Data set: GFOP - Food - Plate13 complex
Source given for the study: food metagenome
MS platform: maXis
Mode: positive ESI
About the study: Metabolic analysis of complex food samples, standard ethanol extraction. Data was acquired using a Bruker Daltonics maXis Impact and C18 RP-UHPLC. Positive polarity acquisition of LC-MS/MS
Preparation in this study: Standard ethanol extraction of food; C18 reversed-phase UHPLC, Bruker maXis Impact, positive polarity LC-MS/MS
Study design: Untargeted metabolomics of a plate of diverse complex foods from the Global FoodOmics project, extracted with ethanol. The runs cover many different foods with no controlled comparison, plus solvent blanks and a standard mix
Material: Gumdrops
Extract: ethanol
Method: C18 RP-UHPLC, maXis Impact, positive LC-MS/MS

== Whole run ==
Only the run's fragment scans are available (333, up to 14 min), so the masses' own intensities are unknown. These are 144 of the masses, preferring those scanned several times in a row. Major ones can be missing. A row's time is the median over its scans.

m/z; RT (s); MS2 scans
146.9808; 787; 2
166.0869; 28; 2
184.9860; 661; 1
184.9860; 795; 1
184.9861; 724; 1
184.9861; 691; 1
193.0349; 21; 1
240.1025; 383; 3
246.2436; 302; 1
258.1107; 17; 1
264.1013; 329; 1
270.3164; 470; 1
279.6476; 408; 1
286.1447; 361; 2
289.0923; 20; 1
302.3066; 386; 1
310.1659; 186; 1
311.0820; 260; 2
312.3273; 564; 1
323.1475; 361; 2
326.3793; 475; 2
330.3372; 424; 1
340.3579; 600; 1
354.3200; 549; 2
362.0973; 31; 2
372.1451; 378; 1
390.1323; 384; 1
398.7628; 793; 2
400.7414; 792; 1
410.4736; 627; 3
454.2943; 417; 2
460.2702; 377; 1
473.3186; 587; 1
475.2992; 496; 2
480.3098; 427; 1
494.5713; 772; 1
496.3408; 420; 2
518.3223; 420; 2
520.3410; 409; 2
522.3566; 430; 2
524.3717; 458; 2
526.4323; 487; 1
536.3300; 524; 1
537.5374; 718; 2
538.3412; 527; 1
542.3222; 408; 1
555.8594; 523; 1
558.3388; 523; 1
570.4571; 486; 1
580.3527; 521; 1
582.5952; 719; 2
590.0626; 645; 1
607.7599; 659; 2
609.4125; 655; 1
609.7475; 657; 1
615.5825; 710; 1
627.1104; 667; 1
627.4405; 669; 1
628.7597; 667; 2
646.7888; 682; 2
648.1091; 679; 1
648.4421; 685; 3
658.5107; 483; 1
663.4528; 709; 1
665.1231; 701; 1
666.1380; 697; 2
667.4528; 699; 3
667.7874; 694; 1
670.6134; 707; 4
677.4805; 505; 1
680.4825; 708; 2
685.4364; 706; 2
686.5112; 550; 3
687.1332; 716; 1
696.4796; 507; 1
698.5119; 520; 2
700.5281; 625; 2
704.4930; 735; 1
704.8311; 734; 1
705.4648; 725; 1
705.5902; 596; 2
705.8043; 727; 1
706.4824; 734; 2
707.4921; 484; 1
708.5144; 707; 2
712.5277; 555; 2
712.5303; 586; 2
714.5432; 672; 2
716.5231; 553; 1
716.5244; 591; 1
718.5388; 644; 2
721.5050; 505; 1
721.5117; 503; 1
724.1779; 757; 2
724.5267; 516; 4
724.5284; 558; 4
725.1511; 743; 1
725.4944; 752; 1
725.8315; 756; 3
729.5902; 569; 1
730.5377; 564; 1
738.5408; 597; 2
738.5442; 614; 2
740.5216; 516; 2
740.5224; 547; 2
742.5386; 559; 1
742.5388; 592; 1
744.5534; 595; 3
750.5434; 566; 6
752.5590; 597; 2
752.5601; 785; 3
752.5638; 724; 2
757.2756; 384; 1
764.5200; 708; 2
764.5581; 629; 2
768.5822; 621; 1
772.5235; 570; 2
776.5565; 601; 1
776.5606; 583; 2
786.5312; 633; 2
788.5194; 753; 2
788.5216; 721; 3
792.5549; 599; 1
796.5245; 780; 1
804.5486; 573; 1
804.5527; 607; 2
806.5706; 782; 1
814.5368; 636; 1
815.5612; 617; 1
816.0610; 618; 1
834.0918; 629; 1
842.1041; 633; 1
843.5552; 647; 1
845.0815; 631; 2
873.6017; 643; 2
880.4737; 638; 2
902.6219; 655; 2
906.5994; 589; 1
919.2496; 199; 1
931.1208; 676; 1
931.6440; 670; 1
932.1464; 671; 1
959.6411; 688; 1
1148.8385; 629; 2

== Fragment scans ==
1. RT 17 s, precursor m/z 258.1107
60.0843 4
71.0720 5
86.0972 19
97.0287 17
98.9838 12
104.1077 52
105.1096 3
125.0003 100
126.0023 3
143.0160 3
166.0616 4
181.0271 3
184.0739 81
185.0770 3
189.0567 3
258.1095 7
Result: [M+H]+, C8H20NO6P, [N+](C)(C)(C)CCOP(=O)([O-])OCC(O)CO, Glycero-3-phosphocholine [level 2] Regioisomers cannot be ruled out by MS2. Compound class: Lipids and lipid-like molecules / Glycerophospholipids.
Peaks:
  86.0972 C5H12N+
  98.9838 H4O4P+
  104.1077 C5H14NO+ choline
  125.0003 C2H6O4P+
  258.1095 C8H21NO6P+ (precursor)

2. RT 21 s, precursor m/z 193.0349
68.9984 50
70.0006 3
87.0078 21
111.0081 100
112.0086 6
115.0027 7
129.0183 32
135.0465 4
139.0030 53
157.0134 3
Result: Putatively Citric acid (C6H8O7, [M+H]+): O=C(O)C(O)(CC(=O)O)CC(=O)O. Belongs to Carboxylic acids and derivatives.
Peaks:
  87.0078 C3H3O3+
  111.0081 C5H3O3+
  115.0027 C4H3O4+ (loss of C2H6O3)
  129.0183 C5H5O4+ (loss of CH2O2 + H2O)

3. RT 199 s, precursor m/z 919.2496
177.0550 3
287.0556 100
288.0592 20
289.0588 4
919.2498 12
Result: Tentatively COc1cc(C=CC(=O)OCC2OC(Oc3cc4c(OC5OC(CO)C(O)C(O)C5O)cc(O)cc4[o+]c3-c3ccc(O)c(O)c3)C(OC3OCC(O)C(O)C3O)C(O)C2O)ccc1O or a related isomer (C42H47O23, [M]+). Estimated probability 0.52. Class: Flavonoids.
Chance of each structure for C42H47O23 [M]+:
  COc1cc(C=CC(=O)OCC2OC(Oc3cc4c(OC5OC(CO)C(O)C(O)C5O)cc(O)cc4[o+]c3-c3ccc(O)c(O)c3)C(OC3OCC(O)C(O)C3O)C(O)C2O)ccc1O (14%)
  COc1cc(C=CC(=O)OCC2OC(OCC3OC(Oc4cc5c(O)cc(O)cc5[o+]c4-c4ccc(O)c(O)c4)C(OCC4OC(O)C(O)C4O)C(O)C3O)C(O)C(O)C2O)ccc1O (8%)
  Cyanidin 3-xylosyl(feruloylglucosyl)galactoside, COc1cc(C=CC(=O)OCC2OC(OCC3OC(Oc4cc5c(O)cc(O)cc5[o+]c4-c4ccc(O)c(O)c4)C(OC4OCC(O)C(O)C4O)C(O)C3O)C(O)C(O)C2O)ccc1O (7%)
  not listed (71%)
Peaks:
  287.0556 C15H11O6+
  919.2498 C42H47O23+ (precursor)

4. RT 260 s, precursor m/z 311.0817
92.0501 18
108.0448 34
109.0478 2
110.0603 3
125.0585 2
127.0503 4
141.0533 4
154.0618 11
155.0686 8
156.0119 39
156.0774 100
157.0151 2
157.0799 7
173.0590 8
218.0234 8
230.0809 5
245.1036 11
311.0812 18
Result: [M+H]+ of C12H14N4O4S, probably Sulfadimethoxine, COc1cc(NS(=O)(=O)c2ccc(N)cc2)nc(OC)n1. Estimated probability 0.79. Class: Benzene and substituted derivatives.
Chance of each structure for C12H14N4O4S [M+H]+:
  Sulfadimethoxine, COc1cc(NS(=O)(=O)c2ccc(N)cc2)nc(OC)n1 (79%)
  sulphamoprine, COc1cc(OC)nc(NS(=O)(=O)c2ccc(N)cc2)n1 (9%)
  Sulfadoxine, COc1ncnc(NS(=O)(=O)c2ccc(N)cc2)c1OC (5%)
  not listed (7%)
Peaks:
  92.0501 C6H6N+ (*c1ccc(N)cc1)
  108.0448 C6H6NO+
  154.0618 C6H8N3O2+ (*Nc1cc(OC)nc(OC)n1)
  156.0119 C6H6NO2S+ (*S(=O)(=O)c1ccc(N)cc1)
  156.0774 C6H10N3O2+ (*Nc1cc(OC)nc(OC)n1)
  218.0234 C6H8N3O4S+ (*S(=O)(=O)Nc1cc(OC)nc(OC)n1)
  245.1036 C12H13N4O2+ (loss of H2O2S)
  311.0812 C12H15N4O4S+ (precursor)

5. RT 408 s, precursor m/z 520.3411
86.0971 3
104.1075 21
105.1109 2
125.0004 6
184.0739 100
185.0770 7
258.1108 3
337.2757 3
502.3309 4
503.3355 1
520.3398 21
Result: [M+H]+ of LPC 18:2, C26H50NO7P (rule-based lipid annotation).
Peaks:
  104.1075 C5H14NO+
  125.0004 C2H6O4P+
  502.3309 C26H49NO6P+ (loss of H2O)
  520.3398 C26H51NO7P+ (precursor)

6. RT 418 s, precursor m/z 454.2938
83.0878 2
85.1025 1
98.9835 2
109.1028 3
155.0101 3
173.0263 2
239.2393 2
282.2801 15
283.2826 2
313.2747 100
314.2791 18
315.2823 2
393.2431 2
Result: lysophosphatidylethanolamine; LPE 16:0; C21H44NO7P; [M+H]+. The spectrum gives chain length, not branching or attachment site.
Peaks:
  282.2801 C18H36NO+
  313.2747 C19H37O3+

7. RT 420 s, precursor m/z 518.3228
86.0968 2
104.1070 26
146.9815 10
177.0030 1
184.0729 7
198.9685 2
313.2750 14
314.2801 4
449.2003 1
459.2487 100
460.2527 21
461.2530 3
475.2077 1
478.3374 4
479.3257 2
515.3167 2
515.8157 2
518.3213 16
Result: [M+Na]+ of LPC 16:0, C24H50NO7P. Estimated probability 0.96.
Peaks:
  104.1070 C5H14NO+
  146.9815 C2H5NaO4P+
  313.2750 C19H37O3+
  459.2487 C21H41NaO7P+ (loss of C3H9N)
  518.3213 C24H50NNaO7P+ (precursor)

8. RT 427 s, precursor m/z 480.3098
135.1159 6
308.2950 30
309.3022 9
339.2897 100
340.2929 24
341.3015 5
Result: [M+H]+ of LPE 18:1, C23H46NO7P (rule-based lipid annotation).
Peaks:
  308.2950 C20H38NO+
  339.2897 C21H39O3+

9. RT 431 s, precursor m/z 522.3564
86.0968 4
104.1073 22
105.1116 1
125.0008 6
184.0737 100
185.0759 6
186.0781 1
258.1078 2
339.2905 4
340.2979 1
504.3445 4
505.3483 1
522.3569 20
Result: Level 3: LPC 18:1 | C26H52NO7P | [M+H]+. The chain is known only by its carbons and double bonds.
Peaks:
  104.1073 C5H14NO+
  125.0008 C2H6O4P+
  522.3569 C26H53NO7P+ (precursor)

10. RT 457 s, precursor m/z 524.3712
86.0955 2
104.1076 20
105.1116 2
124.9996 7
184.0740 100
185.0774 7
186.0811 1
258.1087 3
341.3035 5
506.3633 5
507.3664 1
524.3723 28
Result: Lipid: LPC 18:0 (C26H54NO7P, [M+H]+).
Peaks:
  104.1076 C5H14NO+
  124.9996 C2H6O4P+
  506.3633 C26H53NO6P+ (loss of H2O)
  524.3723 C26H55NO7P+ (precursor)

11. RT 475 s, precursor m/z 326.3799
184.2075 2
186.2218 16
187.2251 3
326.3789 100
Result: [M]+ of C22H48N: Didecyl-dimethylammonium, CCCCCCCCCC[N+](C)(C)CCCCCCCCCC, or an isomer much like it. Estimated probability 0.96. Class: Organonitrogen compounds.
Peaks:
  184.2075 C12H26N+
  186.2218 C12H28N+
  326.3789 C22H48N+ (precursor)

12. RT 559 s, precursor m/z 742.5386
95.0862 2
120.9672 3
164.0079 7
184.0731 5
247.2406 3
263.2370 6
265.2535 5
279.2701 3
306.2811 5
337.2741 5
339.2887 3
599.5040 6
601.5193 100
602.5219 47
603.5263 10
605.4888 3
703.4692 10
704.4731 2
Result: Level 3: PE 36:3 | C41H76NO8P | [M+H]+. Only the total of carbons and double bonds is known.
Peaks:
  263.2370 C18H31O+
  265.2535 C18H33O+
  306.2811 C20H36NO+
  337.2741 C21H37O3+
  599.5040 C39H67O4+
  601.5193 C39H69O4+

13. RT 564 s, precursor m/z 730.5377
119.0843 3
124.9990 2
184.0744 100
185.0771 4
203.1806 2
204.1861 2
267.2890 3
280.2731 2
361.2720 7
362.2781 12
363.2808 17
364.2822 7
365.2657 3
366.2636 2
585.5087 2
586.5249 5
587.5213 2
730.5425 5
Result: PC 32:2, C40H76NO8P, [M+H]+; phosphatidylcholine by its class-specific fragments.

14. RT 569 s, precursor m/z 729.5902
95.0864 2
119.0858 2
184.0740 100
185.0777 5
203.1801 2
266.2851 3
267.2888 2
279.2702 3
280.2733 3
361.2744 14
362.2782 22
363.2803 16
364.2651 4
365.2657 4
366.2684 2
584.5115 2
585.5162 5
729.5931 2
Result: Lipid: SM 36:2;O2 (C41H81N2O6P, [M+H]+).
Peaks:
  361.2744 C23H37O3+
  364.2651 C25H34NO+
  729.5931 C41H82N2O6P+ (precursor)

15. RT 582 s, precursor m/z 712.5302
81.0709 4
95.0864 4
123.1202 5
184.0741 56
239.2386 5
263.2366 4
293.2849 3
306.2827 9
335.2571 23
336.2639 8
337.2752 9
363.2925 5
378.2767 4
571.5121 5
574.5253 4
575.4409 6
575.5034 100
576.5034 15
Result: ether phosphatidylcholine; PC O-32:4; C40H74NO7P; [M+H]+.
Peaks:
  81.0709 C6H9+
  239.2386 C16H31O+
  263.2366 C18H31O+
  337.2752 C21H37O3+
  363.2925 C23H39O3+
  378.2767 C19H41NO4P+
  571.5121 C38H67O3+
  575.5034 C37H67O4+
  576.5034 C36H66NO4+

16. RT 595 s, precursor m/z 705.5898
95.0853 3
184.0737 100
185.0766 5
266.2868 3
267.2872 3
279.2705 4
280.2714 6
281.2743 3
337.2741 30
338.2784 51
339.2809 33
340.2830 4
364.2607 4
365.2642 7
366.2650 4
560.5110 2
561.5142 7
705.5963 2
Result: sphingomyelin; SM 34:0;O2; C39H81N2O6P; [M+H]+. Only the total of carbons and double bonds is known.
Peaks:
  337.2741 C21H37O3+
  364.2607 C18H39NO4P+
  705.5963 C39H82N2O6P+ (precursor)

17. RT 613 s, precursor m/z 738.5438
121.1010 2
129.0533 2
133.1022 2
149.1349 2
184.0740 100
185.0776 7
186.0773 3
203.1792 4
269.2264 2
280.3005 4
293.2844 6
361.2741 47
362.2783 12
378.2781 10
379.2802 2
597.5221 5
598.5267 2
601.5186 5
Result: [M+H]+ of PC O-34:5, C42H76NO7P (rule-based lipid annotation). Sum composition; the individual chains are not resolved.
Peaks:
  203.1792 C15H23+
  293.2844 C20H37O+
  361.2741 C23H37O3+
  378.2781 C19H41NO4P+
  601.5186 C39H69O4+

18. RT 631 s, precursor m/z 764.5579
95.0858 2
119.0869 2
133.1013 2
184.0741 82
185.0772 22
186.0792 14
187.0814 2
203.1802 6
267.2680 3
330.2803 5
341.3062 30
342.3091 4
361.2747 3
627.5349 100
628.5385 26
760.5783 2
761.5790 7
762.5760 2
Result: Level 3: PC O-36:6 | C44H78NO7P | [M+H]+. Only the total of carbons and double bonds is known.
Peaks:
  203.1802 C15H23+
  330.2803 C22H36NO+
  341.3062 C21H41O3+
  627.5349 C41H71O4+

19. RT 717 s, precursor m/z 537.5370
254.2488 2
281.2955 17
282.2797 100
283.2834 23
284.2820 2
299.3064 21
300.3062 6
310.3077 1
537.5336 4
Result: Tentatively N-[2-(hexadecanoylamino)ethyl]hexadecanamide, CCCCCCCCCCCCCCCC(=O)NCCNC(=O)CCCCCCCCCCCCCCC or a related isomer (C34H68N2O2, [M+H]+). Estimated probability 0.68. Class: Fatty Acyls.
Peaks:
  281.2955 C18H37N2+
  282.2797 C18H36NO+
  299.3064 C18H39N2O+
  537.5336 C34H69N2O2+ (precursor)

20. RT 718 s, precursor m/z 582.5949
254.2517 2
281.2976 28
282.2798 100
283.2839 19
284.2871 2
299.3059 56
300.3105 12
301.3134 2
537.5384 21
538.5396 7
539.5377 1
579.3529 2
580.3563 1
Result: [M+NH4]+ of C36H72N2O2; probably N-[2-(hexadecanoylamino)ethyl]octadecanamide, CCCCCCCCCCCCCCCCCC(=O)NCCNC(=O)CCCCCCCCCCCCCCC or a near isomer. Estimated probability 0.71.
Peaks:
  281.2976 C18H37N2+
  282.2798 C18H36NO+
  299.3059 C18H39N2O+
  537.5384 C34H69N2O2+ (loss of C2H7N)

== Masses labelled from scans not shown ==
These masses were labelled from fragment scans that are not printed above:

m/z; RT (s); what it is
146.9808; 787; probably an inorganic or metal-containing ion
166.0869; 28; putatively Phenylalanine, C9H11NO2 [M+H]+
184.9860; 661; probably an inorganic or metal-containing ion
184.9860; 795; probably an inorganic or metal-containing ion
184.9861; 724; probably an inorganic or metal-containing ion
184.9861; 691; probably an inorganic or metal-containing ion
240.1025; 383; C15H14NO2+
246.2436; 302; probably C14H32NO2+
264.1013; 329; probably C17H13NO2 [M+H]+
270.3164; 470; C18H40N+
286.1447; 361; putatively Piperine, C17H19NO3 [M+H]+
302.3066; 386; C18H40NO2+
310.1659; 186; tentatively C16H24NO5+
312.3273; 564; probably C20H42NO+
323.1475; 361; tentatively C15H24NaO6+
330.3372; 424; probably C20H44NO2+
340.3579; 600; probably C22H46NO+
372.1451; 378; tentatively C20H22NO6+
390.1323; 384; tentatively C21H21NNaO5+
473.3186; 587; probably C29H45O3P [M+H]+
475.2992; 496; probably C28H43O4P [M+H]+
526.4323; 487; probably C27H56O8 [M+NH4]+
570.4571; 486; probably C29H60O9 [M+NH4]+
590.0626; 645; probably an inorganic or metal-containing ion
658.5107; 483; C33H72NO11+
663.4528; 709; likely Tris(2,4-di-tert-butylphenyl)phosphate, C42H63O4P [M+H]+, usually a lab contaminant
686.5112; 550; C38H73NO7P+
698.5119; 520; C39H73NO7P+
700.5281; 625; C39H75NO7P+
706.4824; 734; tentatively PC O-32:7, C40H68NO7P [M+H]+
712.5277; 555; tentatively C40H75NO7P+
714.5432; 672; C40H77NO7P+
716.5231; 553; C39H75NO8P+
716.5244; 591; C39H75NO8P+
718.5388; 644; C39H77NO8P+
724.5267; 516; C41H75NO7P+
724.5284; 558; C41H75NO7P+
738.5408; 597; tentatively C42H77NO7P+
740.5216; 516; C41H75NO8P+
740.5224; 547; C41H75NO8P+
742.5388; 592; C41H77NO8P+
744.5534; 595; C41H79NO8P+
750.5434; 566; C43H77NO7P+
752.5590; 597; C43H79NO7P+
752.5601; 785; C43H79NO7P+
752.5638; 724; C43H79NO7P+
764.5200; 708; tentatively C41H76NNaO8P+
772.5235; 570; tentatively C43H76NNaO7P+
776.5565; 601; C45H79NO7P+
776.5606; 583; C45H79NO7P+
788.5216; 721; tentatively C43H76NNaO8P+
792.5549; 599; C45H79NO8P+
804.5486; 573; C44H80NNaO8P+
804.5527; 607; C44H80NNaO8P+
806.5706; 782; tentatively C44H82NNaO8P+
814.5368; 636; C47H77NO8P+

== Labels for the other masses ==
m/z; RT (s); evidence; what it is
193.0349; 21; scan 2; putatively Citric acid, C6H8O7 [M+H]+
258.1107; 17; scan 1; putatively Glycero-3-phosphocholine, C8H20NO6P [M+H]+
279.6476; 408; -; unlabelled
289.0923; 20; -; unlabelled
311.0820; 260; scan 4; likely Sulfadimethoxine, C12H14N4O4S [M+H]+, often an added standard
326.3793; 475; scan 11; Didecyl-dimethylammonium or an isomer, C22H48N [M]+, usually a lab contaminant
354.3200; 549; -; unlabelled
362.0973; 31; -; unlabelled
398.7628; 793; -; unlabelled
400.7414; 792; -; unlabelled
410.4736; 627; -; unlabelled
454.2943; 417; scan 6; LPE 16:0, C21H44NO7P [M+H]+
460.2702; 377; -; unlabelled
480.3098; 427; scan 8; LPE 18:1, C23H46NO7P [M+H]+
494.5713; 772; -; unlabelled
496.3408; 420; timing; probably [M+H]+ of the molecule that gives 518.3223 (LPC 16:0)
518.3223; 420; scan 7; LPC 16:0, C24H50NO7P [M+Na]+
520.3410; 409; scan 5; LPC 18:2, C26H50NO7P [M+H]+
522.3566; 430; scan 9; LPC 18:1, C26H52NO7P [M+H]+
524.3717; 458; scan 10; LPC 18:0, C26H54NO7P [M+H]+
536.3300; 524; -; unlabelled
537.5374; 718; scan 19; tentatively N-[2-(hexadecanoylamino)ethyl]hexadecanamide or an isomer, C34H68N2O2 [M+H]+, usually a lab contaminant
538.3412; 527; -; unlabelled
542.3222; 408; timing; probably [M+Na]+ of the molecule that gives 520.3410 (LPC 18:2)
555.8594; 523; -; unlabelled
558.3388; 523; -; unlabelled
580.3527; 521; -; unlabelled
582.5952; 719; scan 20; likely N-[2-(hexadecanoylamino)ethyl]octadecanamide or an isomer, C36H72N2O2 [M+NH4]+, usually a lab contaminant
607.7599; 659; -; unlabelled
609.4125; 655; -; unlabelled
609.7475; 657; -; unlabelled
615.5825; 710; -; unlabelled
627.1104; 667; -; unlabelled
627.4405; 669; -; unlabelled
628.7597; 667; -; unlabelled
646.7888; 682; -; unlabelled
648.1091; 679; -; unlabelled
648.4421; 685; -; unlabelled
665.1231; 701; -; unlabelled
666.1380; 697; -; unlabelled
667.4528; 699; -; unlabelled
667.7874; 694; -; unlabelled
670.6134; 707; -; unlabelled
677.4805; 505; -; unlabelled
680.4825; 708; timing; probably [M+NH4]+ of the molecule that gives 663.4528 (likely Tris(2,4-di-tert-butylphenyl)phosphate), usually a lab contaminant
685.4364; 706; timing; probably [M+Na]+ of the molecule that gives 663.4528 (likely Tris(2,4-di-tert-butylphenyl)phosphate), usually a lab contaminant
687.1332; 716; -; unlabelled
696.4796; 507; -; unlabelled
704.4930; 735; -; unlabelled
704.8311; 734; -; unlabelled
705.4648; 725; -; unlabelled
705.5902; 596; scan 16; SM 34:0;O2, C39H81N2O6P [M+H]+
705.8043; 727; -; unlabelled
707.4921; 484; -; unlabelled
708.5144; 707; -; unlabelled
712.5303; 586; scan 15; PC O-32:4, C40H74NO7P [M+H]+
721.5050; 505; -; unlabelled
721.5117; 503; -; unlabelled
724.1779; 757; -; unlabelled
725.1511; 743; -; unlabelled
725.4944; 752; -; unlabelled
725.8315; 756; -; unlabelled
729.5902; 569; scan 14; SM 36:2;O2, C41H81N2O6P [M+H]+
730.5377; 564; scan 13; PC 32:2, C40H76NO8P [M+H]+
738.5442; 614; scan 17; PC O-34:5, C42H76NO7P [M+H]+
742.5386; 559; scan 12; PE 36:3, C41H76NO8P [M+H]+
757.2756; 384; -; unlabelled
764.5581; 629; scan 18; PC O-36:6, C44H78NO7P [M+H]+
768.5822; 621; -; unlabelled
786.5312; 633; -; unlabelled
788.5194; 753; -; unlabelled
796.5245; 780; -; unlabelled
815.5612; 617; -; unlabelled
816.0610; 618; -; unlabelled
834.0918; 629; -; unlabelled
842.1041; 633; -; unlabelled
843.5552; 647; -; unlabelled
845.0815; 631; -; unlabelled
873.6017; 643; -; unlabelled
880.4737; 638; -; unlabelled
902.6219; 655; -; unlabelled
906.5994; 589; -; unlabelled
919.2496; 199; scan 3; tentatively COc1cc(C=CC(=O)OCC2OC(Oc3cc4c(OC5OC(CO)C(O)C(O)C5O)cc(O)cc4[o+]c3-c3ccc(O)c(O)c3)C(OC3OCC(O)C(O)C3O)C(O)C2O)ccc1O or an isomer, C42H47O23 [M]+
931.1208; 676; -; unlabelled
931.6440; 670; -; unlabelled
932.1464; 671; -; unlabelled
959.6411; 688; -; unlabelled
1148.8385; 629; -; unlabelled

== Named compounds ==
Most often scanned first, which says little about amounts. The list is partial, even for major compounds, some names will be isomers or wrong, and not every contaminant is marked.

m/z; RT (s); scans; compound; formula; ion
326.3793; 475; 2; Didecyl-dimethylammonium or an isomer, usually a lab contaminant; C22H48N; [M]+
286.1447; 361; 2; putatively Piperine; C17H19NO3; [M+H]+
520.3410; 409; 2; LPC 18:2; C26H50NO7P; [M+H]+
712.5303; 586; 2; PC O-32:4; C40H74NO7P; [M+H]+
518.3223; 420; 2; LPC 16:0; C24H50NO7P; [M+Na]+
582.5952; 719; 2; likely N-[2-(hexadecanoylamino)ethyl]octadecanamide or an isomer, usually a lab contaminant; C36H72N2O2; [M+NH4]+
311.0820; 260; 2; likely Sulfadimethoxine, often an added standard; C12H14N4O4S; [M+H]+
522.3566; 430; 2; LPC 18:1; C26H52NO7P; [M+H]+
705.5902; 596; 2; SM 34:0;O2; C39H81N2O6P; [M+H]+
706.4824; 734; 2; tentatively PC O-32:7; C40H68NO7P; [M+H]+
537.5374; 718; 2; tentatively N-[2-(hexadecanoylamino)ethyl]hexadecanamide or an isomer, usually a lab contaminant; C34H68N2O2; [M+H]+
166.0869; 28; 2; putatively Phenylalanine; C9H11NO2; [M+H]+
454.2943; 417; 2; LPE 16:0; C21H44NO7P; [M+H]+
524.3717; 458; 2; LPC 18:0; C26H54NO7P; [M+H]+
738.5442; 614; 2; PC O-34:5; C42H76NO7P; [M+H]+
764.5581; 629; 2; PC O-36:6; C44H78NO7P; [M+H]+
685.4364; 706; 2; likely Tris(2,4-di-tert-butylphenyl)phosphate, usually a lab contaminant; C42H63O4P; probably [M+Na]+
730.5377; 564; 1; PC 32:2; C40H76NO8P; [M+H]+
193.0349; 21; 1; putatively Citric acid; C6H8O7; [M+H]+
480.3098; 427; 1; LPE 18:1; C23H46NO7P; [M+H]+
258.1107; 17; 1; putatively Glycero-3-phosphocholine; C8H20NO6P; [M+H]+
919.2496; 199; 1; tentatively COc1cc(C=CC(=O)OCC2OC(Oc3cc4c(OC5OC(CO)C(O)C(O)C5O)cc(O)cc4[o+]c3-c3ccc(O)c(O)c3)C(OC3OCC(O)C(O)C3O)C(O)C2O)ccc1O or an isomer; C42H47O23; [M]+
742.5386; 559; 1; PE 36:3; C41H76NO8P; [M+H]+
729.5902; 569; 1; SM 36:2;O2; C41H81N2O6P; [M+H]+